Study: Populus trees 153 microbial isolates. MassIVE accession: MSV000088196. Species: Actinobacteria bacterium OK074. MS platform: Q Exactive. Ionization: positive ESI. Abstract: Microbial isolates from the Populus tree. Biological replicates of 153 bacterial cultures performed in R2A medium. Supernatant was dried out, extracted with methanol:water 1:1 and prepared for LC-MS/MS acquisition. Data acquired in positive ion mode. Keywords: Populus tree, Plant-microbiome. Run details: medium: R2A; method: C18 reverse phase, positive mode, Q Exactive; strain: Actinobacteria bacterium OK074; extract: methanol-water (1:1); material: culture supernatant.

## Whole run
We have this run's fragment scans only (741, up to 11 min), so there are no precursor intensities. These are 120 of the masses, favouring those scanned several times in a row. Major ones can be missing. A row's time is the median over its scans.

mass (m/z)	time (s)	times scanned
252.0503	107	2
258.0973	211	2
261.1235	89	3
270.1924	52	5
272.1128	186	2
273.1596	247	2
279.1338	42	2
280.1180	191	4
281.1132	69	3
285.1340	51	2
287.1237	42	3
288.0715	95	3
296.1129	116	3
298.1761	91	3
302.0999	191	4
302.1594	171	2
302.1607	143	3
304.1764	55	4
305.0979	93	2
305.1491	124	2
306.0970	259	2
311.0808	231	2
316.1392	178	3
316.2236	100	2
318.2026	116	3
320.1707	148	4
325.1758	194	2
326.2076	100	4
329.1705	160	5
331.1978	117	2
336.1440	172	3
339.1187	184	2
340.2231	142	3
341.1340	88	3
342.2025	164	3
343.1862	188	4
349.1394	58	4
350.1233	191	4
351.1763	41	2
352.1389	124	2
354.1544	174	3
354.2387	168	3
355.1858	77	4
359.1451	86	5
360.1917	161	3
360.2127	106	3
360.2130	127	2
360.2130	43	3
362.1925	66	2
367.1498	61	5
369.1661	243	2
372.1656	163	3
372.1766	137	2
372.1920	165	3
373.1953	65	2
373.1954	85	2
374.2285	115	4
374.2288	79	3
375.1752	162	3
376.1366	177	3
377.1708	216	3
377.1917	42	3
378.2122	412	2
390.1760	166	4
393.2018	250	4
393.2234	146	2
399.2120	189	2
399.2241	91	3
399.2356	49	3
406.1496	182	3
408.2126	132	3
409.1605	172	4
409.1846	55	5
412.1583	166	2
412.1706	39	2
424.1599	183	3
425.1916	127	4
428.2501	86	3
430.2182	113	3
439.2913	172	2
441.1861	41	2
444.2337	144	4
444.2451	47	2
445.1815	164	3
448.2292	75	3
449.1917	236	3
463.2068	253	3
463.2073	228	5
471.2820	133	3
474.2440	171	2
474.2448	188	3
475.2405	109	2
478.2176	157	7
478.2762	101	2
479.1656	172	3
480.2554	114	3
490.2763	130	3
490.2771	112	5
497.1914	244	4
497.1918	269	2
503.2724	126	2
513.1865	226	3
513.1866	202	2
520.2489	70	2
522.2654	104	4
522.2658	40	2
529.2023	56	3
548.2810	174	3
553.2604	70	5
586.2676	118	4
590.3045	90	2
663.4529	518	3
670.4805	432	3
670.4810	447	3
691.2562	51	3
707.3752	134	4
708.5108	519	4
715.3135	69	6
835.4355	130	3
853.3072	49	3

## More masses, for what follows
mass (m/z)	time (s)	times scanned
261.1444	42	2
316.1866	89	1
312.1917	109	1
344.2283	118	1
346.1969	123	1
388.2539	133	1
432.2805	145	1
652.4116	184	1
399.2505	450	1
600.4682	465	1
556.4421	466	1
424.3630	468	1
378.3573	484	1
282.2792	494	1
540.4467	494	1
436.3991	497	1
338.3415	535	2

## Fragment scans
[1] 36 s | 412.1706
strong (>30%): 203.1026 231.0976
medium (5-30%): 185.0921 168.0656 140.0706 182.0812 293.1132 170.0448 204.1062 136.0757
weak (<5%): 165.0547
Tentatively Thr-Glu-Tyr, CC(O)C(N)C(=O)NC(CCC(=O)O)C(=O)NC(Cc1ccc(O)cc1)C(=O)O or a related isomer (C18H25N3O8, [M+H]+). Estimated probability 0.52.
Peak assignments:
- 136.0757 C8H10NO+
- 140.0706 C7H10NO2+
- 165.0547 C9H9O3+
- 168.0656 C8H10NO3+
- 170.0448 C7H8NO4+
- 182.0812 C9H12NO3+
- 185.0921 C8H13N2O3+
- 203.1026 C8H15N2O4+
- 231.0976 C9H15N2O5+
- 293.1132 C14H17N2O5+
Structure candidates for C18H25N3O8 [M+H]+, most likely first:
- Thr-Glu-Tyr, CC(O)C(N)C(=O)NC(CCC(=O)O)C(=O)NC(Cc1ccc(O)cc1)C(=O)O 25%
- none of these 75%

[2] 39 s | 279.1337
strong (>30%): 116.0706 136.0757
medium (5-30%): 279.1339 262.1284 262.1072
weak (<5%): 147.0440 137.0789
Putatively tyrosyl-proline (C14H18N2O4, [M+H]+): NC(Cc1ccc(O)cc1)C(=O)N1CCCC1C(=O)O Isomers are not excluded.
Peak assignments:
- 116.0706 C5H10NO2+ (*N1CCCC1C(=O)O)
- 136.0757 C8H10NO+ tyrosine immonium
- 147.0440 C9H7O2+
- 262.1072 C14H16NO4+ (loss of NH3)
- 279.1339 C14H19N2O4+ precursor

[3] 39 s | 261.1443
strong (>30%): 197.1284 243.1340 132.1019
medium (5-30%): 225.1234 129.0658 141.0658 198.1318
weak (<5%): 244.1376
Tentatively Glu-Leu, CC(C)CC(NC(=O)C(N)CCC(=O)O)C(=O)O or a related isomer (C11H20N2O5, [M+H]+). Estimated probability 0.50. Class: Carboxylic acids and derivatives.
Peak assignments:
- 129.0658 C5H9N2O2+
- 132.1019 C6H14NO2+
- 141.0658 C6H9N2O2+
- 197.1284 C10H17N2O2+ (loss of CH2O2 + H2O)
- 225.1234 C11H17N2O3+ (loss of 2 H2O)
- 243.1340 C11H19N2O4+ (loss of H2O)
Structure candidates for C11H20N2O5 [M+H]+, most likely first:
- Glu-Leu, CC(C)CC(NC(=O)C(N)CCC(=O)O)C(=O)O 34%
- glutamylisoleucine, CCC(C)C(NC(=O)C(N)CCC(=O)O)C(=O)O 5%
- none of these 61%

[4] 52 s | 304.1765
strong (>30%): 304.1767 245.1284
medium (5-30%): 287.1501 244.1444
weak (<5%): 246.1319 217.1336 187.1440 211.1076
Tentatively N=C(N)NCCCC1NC(=O)C(Cc2ccccc2)NC1=O or a related isomer (C15H21N5O2, [M+H]+). Estimated probability 0.65.
Peak assignments:
- 187.1440 C9H19N2O2+
- 217.1336 C13H17N2O+ (loss of C2H5N3O)
- 244.1444 C14H18N3O+ (loss of CH4N2O)
- 245.1284 C14H17N2O2+ (loss of CH5N3)
- 287.1501 C15H19N4O2+ (loss of NH3)
- 304.1767 C15H22N5O2+ precursor

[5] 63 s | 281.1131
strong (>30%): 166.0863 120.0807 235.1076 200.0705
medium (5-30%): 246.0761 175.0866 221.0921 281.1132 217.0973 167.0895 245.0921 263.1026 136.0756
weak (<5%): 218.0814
Level 2: Asp-Phe | C13H16N2O5 | [M+H]+ | NC(CC(=O)O)C(=O)NC(Cc1ccccc1)C(=O)O No standard was run, so an isomer is possible.
Peak assignments:
- 166.0863 C9H12NO2+ (*NC(Cc1ccccc1)C(=O)O)
- 175.0866 C10H11N2O+
- 200.0705 C12H10NO2+
- 217.0973 C12H13N2O2+ (loss of CH2O2 + H2O)
- 218.0814 C12H12NO3+ (loss of CH5NO2)
- 221.0921 C11H13N2O3+ (*C(N)C(=O)NC(Cc1ccccc1)C(=O)O)
- 235.1076 C12H15N2O3+ (loss of CH2O2)
- 245.0921 C13H13N2O3+ (loss of 2 H2O)
- 246.0761 C13H12NO4+ (loss of H2O + NH3)
- 263.1026 C13H15N2O4+ (loss of H2O)
- 281.1132 C13H17N2O5+ precursor

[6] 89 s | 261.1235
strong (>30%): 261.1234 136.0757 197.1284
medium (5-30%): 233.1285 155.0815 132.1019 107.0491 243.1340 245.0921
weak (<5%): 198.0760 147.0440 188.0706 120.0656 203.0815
cyclo(tyrosyl-prolyl), O=C1NC(Cc2ccc(O)cc2)C(=O)N2CCCC12 or a close isomer (C14H16N2O3, [M+H]+). Estimated probability 0.94.
Peak assignments:
- 107.0491 C7H7O+
- 136.0757 C8H10NO+
- 147.0440 C9H7O2+
- 155.0815 C7H11N2O2+
- 188.0706 C11H10NO2+ (loss of C3H7NO)
- 203.0815 C11H11N2O2+ (loss of C3H6O)
- 233.1285 C13H17N2O2+ (loss of CO)
- 245.0921 C13H13N2O3+ (loss of CH4)
- 261.1234 C14H17N2O3+ precursor
Structure candidates for C14H16N2O3 [M+H]+, most likely first:
- cyclo(tyrosyl-prolyl), O=C1NC(Cc2ccc(O)cc2)C(=O)N2CCCC12 50%
- none of these 50%

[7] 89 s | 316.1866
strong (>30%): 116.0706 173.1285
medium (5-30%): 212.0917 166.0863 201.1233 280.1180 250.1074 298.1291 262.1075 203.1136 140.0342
Tentatively Leu-Ser-Pro, CC(C)CC(N)C(=O)NC(CO)C(=O)N1CCCC1C(=O)O or a related isomer (C14H25N3O5, [M+H]+). Estimated probability 0.51.
Peak assignments:
- 116.0706 C5H10NO2+
- 140.0342 C6H6NO3+
- 166.0863 C9H12NO2+
- 173.1285 C8H17N2O2+
- 201.1233 C9H17N2O3+
- 212.0917 C10H14NO4+

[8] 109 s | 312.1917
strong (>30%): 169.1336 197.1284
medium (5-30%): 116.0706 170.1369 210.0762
Tentatively Pro-Val-Pro, CC(C)C(NC(=O)C1CCCN1)C(=O)N1CCCC1C(=O)O or a related isomer (C15H25N3O4, [M+H]+). Estimated probability 0.52.
Peak assignments:
- 116.0706 C5H10NO2+
- 169.1336 C9H17N2O+
- 197.1284 C10H17N2O2+
- 210.0762 C10H12NO4+
Structure candidates for C15H25N3O4 [M+H]+, most likely first:
- Pro-Val-Pro, CC(C)C(NC(=O)C1CCCN1)C(=O)N1CCCC1C(=O)O 30%
- Val-pro-pro, CC(C)C(N)C(=O)N1CCCC1C(=O)N1CCCC1C(=O)O 11%
- none of these 59%

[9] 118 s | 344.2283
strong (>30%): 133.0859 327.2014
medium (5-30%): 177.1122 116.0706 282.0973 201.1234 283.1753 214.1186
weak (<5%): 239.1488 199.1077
Likely heptaethylene glycol, OCCOCCOCCOCCOCCOCCOCCO (C14H30O8, [M+NH4]+). Estimated probability 0.79.
Peak assignments:
- 133.0859 C6H13O3+ (*CCOCCOCCO)
- 177.1122 C8H17O4+ (*CCOCCOCCOCCO)
- 239.1488 C10H23O6+ (*OCCOCCOCCOCCOCCO)
- 283.1753 C12H27O7+ (*OCCOCCOCCOCCOCCOCCO)
- 327.2014 C14H31O8+ (loss of NH3)
Structure candidates for C14H30O8 [M+NH4]+, most likely first:
- heptaethylene glycol, OCCOCCOCCOCCOCCOCCOCCO 79%
- none of these 21%

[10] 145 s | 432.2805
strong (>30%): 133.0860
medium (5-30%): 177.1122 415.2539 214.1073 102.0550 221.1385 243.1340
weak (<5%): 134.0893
[M+NH4]+ of C18H38O10; probably Nonaethylene glycol, OCCOCCOCCOCCOCCOCCOCCOCCOCCO or a near isomer. Estimated probability 0.79.
Peak assignments:
- 133.0860 C6H13O3+
- 177.1122 C8H17O4+
- 214.1073 C10H16NO4+
- 221.1385 C10H21O5+
- 415.2539 C18H39O10+ (loss of NH3)
Structure candidates for C18H38O10 [M+NH4]+, most likely first:
- Nonaethylene glycol, OCCOCCOCCOCCOCCOCCOCCOCCOCCO 36%
- none of these 64%

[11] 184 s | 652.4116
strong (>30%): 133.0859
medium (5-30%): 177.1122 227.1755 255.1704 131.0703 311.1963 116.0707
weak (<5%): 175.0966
[M+NH4]+ of C28H58O15; probably HO-PEG14-OH, OCCOCCOCCOCCOCCOCCOCCOCCOCCOCCOCCOCCOCCOCCO or a near isomer. Estimated probability 0.76.
Peak assignments:
- 131.0703 C6H11O3+
- 133.0859 C6H13O3+
- 175.0966 C8H15O4+
- 177.1122 C8H17O4+
Structure candidates for C28H58O15 [M+NH4]+, most likely first:
- HO-PEG14-OH, OCCOCCOCCOCCOCCOCCOCCOCCOCCOCCOCCOCCOCCOCCO 34%
- none of these 66%

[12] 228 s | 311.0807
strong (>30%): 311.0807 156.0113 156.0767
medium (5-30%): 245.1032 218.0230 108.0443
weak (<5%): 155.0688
Sulfadimethoxine, C12H14N4O4S, [M+H]+, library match (level 2). SMILES COc1cc(NS(=O)(=O)c2ccc(N)cc2)nc(OC)n1 Isomers are not excluded.
Peak assignments:
- 108.0443 C6H6NO+
- 156.0113 C6H6NO2S+ (*S(=O)(=O)c1ccc(N)cc1)
- 156.0767 C6H10N3O2+ (*Nc1cc(OC)nc(OC)n1)
- 218.0230 C6H8N3O4S+ (*S(=O)(=O)Nc1cc(OC)nc(OC)n1)
- 245.1032 C12H13N4O2+ (loss of H2O2S)
- 311.0807 C12H15N4O4S+ precursor

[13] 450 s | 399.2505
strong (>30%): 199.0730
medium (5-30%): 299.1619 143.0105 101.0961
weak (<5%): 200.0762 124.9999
Level 2: Tri(butoxyethyl)phosphate | C18H39O7P | [M+H]+ | CCCCOCCOP(=O)(OCCOCCCC)OCCOCCCC Regioisomers cannot be ruled out by MS2.
Peak assignments:
- 124.9999 C2H6O4P+
- 143.0105 C2H8O5P+
- 199.0730 C6H16O5P+
- 299.1619 C12H28O6P+ (*OP(=O)(OCCOCCCC)OCCOCCCC)

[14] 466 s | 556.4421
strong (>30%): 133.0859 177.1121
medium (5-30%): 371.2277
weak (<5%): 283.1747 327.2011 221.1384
Tentatively Octaethylene glycol monododecyl ether, CCCCCCCCCCCCOCCOCCOCCOCCOCCOCCOCCOCCO or a related isomer (C28H58O9, [M+NH4]+). Estimated probability 0.68.
Peak assignments:
- 133.0859 C6H13O3+
- 177.1121 C8H17O4+
- 221.1384 C10H21O5+
- 283.1747 C12H27O7+
- 327.2011 C14H31O8+
- 371.2277 C16H35O9+

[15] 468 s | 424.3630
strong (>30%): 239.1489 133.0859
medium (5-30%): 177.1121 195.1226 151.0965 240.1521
[M+NH4]+ of C22H46O6; probably Laureth-5, CCCCCCCCCCCCOCCOCCOCCOCCOCCO or a near isomer. Estimated probability 0.79.
Peak assignments:
- 151.0965 C6H15O4+
- 195.1226 C8H19O5+
- 239.1489 C10H23O6+
Structure candidates for C22H46O6 [M+NH4]+, most likely first:
- Laureth-5, CCCCCCCCCCCCOCCOCCOCCOCCOCCO 44%
- CCCCCCCCCCC(C)OCCOCCOCCOCCOCCO 17%
- CCCCCCCCCC(CC)OCCOCCOCCOCCOCCO 4%
- CCCCCCCC(CCCC)OCCOCCOCCOCCOCCO 3%
- none of these 32%

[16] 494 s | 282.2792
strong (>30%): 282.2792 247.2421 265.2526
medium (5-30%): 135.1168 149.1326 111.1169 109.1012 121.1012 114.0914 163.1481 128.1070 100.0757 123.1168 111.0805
A weak lead: FA 18:1 amide, C18H35NO, [M+H]+. Estimated probability 0.52.
Peak assignments:
- 100.0757 C5H10NO+
- 109.1012 C8H13+
- 111.0805 C7H11O+
- 111.1169 C8H15+
- 114.0914 C6H12NO+
- 121.1012 C9H13+
- 123.1168 C9H15+
- 128.1070 C7H14NO+
- 135.1168 C10H15+
- 149.1326 C11H17+
- 247.2421 C18H31+ (loss of H2O + NH3)
- 265.2526 C18H33O+ (loss of NH3)
- 282.2792 C18H36NO+ precursor

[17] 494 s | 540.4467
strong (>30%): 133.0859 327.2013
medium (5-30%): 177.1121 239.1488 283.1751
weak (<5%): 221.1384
Tentatively CCCCCCCCCCCCCCOCCOCCOCCOCCOCCOCCOCCO or a related isomer (C28H58O8, [M+NH4]+). Estimated probability 0.51. Class: Organooxygen compounds.
Peak assignments:
- 239.1488 C10H23O6+
- 283.1751 C12H27O7+
- 327.2013 C14H31O8+

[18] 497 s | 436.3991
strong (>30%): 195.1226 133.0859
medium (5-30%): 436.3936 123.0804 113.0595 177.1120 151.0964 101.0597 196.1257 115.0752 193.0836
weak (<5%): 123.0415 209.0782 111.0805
Tentatively 2-[2-[2-(2-hexadecoxyethoxy)ethoxy]ethoxy]ethanol, CCCCCCCCCCCCCCCCOCCOCCOCCOCCO or a related isomer (C24H50O5, [M+NH4]+). Estimated probability 0.68.
Peak assignments:
- 101.0597 C5H9O2+
- 111.0805 C7H11O+
- 113.0595 C6H9O2+
- 115.0752 C6H11O2+
- 123.0804 C8H11O+
- 151.0964 C6H15O4+
- 195.1226 C8H19O5+

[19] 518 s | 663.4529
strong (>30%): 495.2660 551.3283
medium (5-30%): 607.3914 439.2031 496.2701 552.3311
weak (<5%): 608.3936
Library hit: Tris(2,4-di-tert-butylphenyl)phosphate; C42H63O4P; [M+H]+; c1cc(OP(=O)(Oc2ccc(C(C)(C)C)cc2C(C)(C)C)Oc2ccc(C(C)(C)C)cc2C(C)(C)C)c(C(C)(C)C)cc1C(C)(C)C.
Peak assignments:
- 439.2031 C26H32O4P+
- 495.2660 C30H40O4P+
- 551.3283 C34H48O4P+
- 607.3914 C38H56O4P+ (loss of C4H8)

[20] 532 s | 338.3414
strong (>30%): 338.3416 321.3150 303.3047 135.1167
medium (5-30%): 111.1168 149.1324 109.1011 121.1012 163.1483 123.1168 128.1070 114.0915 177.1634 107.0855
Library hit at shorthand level: FA 22:1 amide | C22H43NO | [M+H]+. Double-bond position and branching are not determined.
Peak assignments:
- 109.1011 C8H13+
- 111.1168 C8H15+
- 114.0915 C6H12NO+
- 121.1012 C9H13+
- 123.1168 C9H15+
- 128.1070 C7H14NO+
- 135.1167 C10H15+
- 149.1324 C11H17+
- 163.1483 C12H19+
- 177.1634 C13H21+
- 303.3047 C22H39+ (loss of H2O + NH3)
- 321.3150 C22H41O+ (loss of NH3)
- 338.3416 C22H44NO+ precursor

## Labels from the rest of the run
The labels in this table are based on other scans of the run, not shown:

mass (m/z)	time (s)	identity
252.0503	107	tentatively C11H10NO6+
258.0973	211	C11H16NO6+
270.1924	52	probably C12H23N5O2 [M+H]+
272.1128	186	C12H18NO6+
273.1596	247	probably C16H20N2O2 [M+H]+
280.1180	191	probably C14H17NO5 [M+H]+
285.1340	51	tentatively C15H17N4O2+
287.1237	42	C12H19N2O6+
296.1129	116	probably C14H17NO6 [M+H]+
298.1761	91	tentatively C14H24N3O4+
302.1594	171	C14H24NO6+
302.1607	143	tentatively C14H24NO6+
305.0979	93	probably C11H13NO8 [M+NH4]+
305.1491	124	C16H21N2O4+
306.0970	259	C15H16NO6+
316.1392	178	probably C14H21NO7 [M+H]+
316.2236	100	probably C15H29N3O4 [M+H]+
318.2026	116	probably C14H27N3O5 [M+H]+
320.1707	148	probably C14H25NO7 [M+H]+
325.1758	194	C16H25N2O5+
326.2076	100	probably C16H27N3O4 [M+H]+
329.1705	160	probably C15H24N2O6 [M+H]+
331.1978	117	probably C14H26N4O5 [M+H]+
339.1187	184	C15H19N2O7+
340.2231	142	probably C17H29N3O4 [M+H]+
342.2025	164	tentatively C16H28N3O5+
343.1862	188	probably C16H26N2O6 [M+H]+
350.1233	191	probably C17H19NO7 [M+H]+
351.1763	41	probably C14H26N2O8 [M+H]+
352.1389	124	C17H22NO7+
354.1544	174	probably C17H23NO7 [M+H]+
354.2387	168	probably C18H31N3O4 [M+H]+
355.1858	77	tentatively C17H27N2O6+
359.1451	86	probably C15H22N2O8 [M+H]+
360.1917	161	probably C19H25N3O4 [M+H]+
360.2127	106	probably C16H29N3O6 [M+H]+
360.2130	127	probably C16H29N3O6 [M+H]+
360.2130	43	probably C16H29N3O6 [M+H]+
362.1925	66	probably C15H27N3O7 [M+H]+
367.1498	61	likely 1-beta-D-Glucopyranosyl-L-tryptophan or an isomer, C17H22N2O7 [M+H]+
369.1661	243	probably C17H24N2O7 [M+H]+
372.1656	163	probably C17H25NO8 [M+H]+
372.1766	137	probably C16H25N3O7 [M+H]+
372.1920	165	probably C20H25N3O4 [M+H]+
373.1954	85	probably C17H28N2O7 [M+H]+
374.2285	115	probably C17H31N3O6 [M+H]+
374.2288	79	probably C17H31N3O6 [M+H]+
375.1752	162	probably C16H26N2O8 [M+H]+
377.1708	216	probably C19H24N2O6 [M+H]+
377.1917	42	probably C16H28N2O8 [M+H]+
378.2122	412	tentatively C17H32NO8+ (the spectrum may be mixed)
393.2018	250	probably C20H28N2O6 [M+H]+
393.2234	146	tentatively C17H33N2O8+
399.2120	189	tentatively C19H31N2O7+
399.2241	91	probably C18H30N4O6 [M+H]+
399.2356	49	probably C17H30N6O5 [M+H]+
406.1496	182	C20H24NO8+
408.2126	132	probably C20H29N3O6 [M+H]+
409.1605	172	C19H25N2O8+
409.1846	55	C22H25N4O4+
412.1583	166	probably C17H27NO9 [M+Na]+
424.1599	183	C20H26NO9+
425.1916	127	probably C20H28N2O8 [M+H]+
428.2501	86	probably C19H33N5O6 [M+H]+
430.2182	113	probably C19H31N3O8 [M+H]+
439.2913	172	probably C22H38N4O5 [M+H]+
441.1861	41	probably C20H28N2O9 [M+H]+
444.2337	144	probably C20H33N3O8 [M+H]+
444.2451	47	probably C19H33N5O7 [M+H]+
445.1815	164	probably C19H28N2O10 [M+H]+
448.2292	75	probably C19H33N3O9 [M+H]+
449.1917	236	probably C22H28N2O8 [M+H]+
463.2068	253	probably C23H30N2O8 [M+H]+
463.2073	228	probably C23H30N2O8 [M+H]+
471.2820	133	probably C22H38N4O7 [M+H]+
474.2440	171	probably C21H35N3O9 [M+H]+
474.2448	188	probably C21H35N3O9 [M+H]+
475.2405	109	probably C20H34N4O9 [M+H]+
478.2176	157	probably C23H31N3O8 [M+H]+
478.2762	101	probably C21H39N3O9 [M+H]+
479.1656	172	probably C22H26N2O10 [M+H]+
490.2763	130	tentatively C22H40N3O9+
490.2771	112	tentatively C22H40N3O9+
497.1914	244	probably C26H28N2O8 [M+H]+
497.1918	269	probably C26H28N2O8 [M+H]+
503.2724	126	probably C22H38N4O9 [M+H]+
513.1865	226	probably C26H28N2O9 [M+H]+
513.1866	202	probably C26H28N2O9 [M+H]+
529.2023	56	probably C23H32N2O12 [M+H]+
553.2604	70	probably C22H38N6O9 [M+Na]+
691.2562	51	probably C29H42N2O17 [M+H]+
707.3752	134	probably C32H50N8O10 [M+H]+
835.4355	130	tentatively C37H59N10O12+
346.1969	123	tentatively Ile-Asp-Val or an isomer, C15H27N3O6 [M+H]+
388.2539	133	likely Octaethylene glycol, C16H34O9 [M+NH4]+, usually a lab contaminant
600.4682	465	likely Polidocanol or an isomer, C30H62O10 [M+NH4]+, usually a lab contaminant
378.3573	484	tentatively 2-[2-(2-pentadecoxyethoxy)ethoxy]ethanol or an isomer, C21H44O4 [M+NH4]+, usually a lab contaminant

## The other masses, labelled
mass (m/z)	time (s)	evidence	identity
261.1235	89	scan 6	cyclo(tyrosyl-prolyl) or an isomer, C14H16N2O3 [M+H]+
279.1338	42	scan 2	putatively tyrosyl-proline, C14H18N2O4 [M+H]+
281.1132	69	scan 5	putatively Asp-Phe, C13H16N2O5 [M+H]+
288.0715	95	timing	probably [M+H]+ of the molecule that gives 305.0979 (C11H13NO8)
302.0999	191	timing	probably [M+Na]+ of the molecule that gives 280.1180 (C14H17NO5)
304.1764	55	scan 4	tentatively N=C(N)NCCCC1NC(=O)C(Cc2ccccc2)NC1=O or an isomer, C15H21N5O2 [M+H]+
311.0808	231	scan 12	putatively Sulfadimethoxine, C12H14N4O4S [M+H]+, often an added standard
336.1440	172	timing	probably [M+H-H2O]+ of the molecule that gives 354.1544 (C17H23NO7)
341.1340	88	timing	probably [M+H-H2O]+ of the molecule that gives 359.1451 (C15H22N2O8)
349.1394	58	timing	probably [M+H-H2O]+ of the molecule that gives 367.1498 (likely 1-beta-D-Glucopyranosyl-L-tryptophan or an isomer)
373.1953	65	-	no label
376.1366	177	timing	probably [M+Na]+ of the molecule that gives 354.1544 (C17H23NO7)
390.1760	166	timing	probably [M+H]+ of the molecule that gives 412.1583 (C17H27NO9)
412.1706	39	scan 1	tentatively Thr-Glu-Tyr or an isomer, C18H25N3O8 [M+H]+
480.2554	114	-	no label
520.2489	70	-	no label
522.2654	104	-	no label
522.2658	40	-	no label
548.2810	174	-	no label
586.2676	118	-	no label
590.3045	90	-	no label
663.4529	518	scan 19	putatively Tris(2,4-di-tert-butylphenyl)phosphate, C42H63O4P [M+H]+, usually a lab contaminant
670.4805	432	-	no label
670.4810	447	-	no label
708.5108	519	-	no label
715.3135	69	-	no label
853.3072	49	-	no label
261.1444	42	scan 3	tentatively Glu-Leu or an isomer, C11H20N2O5 [M+H]+
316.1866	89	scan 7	tentatively Leu-Ser-Pro or an isomer, C14H25N3O5 [M+H]+
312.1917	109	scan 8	tentatively Pro-Val-Pro or an isomer, C15H25N3O4 [M+H]+
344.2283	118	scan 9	likely heptaethylene glycol, C14H30O8 [M+NH4]+, usually a lab contaminant
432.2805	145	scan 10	likely Nonaethylene glycol or an isomer, C18H38O10 [M+NH4]+, usually a lab contaminant
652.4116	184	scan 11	likely HO-PEG14-OH or an isomer, C28H58O15 [M+NH4]+, usually a lab contaminant
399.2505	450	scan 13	putatively Tri(butoxyethyl)phosphate, C18H39O7P [M+H]+, usually a lab contaminant
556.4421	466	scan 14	tentatively Octaethylene glycol monododecyl ether or an isomer, C28H58O9 [M+NH4]+, usually a lab contaminant
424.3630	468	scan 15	likely Laureth-5 or an isomer, C22H46O6 [M+NH4]+, usually a lab contaminant
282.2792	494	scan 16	tentatively FA 18:1 amide, C18H35NO [M+H]+, usually a lab contaminant
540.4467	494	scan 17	tentatively CCCCCCCCCCCCCCOCCOCCOCCOCCOCCOCCOCCO or an isomer, C28H58O8 [M+NH4]+, usually a lab contaminant
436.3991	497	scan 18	tentatively 2-[2-[2-(2-hexadecoxyethoxy)ethoxy]ethoxy]ethanol or an isomer, C24H50O5 [M+NH4]+, usually a lab contaminant
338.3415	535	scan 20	putatively FA 22:1 amide, C22H43NO [M+H]+, usually a lab contaminant

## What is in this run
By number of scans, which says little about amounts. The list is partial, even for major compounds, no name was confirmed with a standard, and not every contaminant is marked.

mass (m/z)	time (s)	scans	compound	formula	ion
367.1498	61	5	likely 1-beta-D-Glucopyranosyl-L-tryptophan or an isomer	C17H22N2O7	[M+H]+
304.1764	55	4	tentatively N=C(N)NCCCC1NC(=O)C(Cc2ccccc2)NC1=O or an isomer	C15H21N5O2	[M+H]+
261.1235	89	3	cyclo(tyrosyl-prolyl) or an isomer	C14H16N2O3	[M+H]+
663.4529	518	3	putatively Tris(2,4-di-tert-butylphenyl)phosphate, usually a lab contaminant	C42H63O4P	[M+H]+
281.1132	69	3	putatively Asp-Phe	C13H16N2O5	[M+H]+
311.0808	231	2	putatively Sulfadimethoxine, often an added standard	C12H14N4O4S	[M+H]+
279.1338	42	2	putatively tyrosyl-proline	C14H18N2O4	[M+H]+
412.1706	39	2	tentatively Thr-Glu-Tyr or an isomer	C18H25N3O8	[M+H]+
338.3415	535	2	putatively FA 22:1 amide, usually a lab contaminant	C22H43NO	[M+H]+
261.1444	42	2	tentatively Glu-Leu or an isomer	C11H20N2O5	[M+H]+
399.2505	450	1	putatively Tri(butoxyethyl)phosphate, usually a lab contaminant	C18H39O7P	[M+H]+
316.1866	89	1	tentatively Leu-Ser-Pro or an isomer	C14H25N3O5	[M+H]+
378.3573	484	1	tentatively 2-[2-(2-pentadecoxyethoxy)ethoxy]ethanol or an isomer, usually a lab contaminant	C21H44O4	[M+NH4]+
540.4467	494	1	tentatively CCCCCCCCCCCCCCOCCOCCOCCOCCOCCOCCOCCO or an isomer, usually a lab contaminant	C28H58O8	[M+NH4]+
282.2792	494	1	tentatively FA 18:1 amide, usually a lab contaminant	C18H35NO	[M+H]+
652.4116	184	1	likely HO-PEG14-OH or an isomer, usually a lab contaminant	C28H58O15	[M+NH4]+
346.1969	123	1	tentatively Ile-Asp-Val or an isomer	C15H27N3O6	[M+H]+
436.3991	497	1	tentatively 2-[2-[2-(2-hexadecoxyethoxy)ethoxy]ethoxy]ethanol or an isomer, usually a lab contaminant	C24H50O5	[M+NH4]+
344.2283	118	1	likely heptaethylene glycol, usually a lab contaminant	C14H30O8	[M+NH4]+
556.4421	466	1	tentatively Octaethylene glycol monododecyl ether or an isomer, usually a lab contaminant	C28H58O9	[M+NH4]+
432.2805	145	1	likely Nonaethylene glycol or an isomer, usually a lab contaminant	C18H38O10	[M+NH4]+
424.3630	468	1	likely Laureth-5 or an isomer, usually a lab contaminant	C22H46O6	[M+NH4]+
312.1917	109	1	tentatively Pro-Val-Pro or an isomer	C15H25N3O4	[M+H]+
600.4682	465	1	likely Polidocanol or an isomer, usually a lab contaminant	C30H62O10	[M+NH4]+
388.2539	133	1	likely Octaethylene glycol, usually a lab contaminant	C16H34O9	[M+NH4]+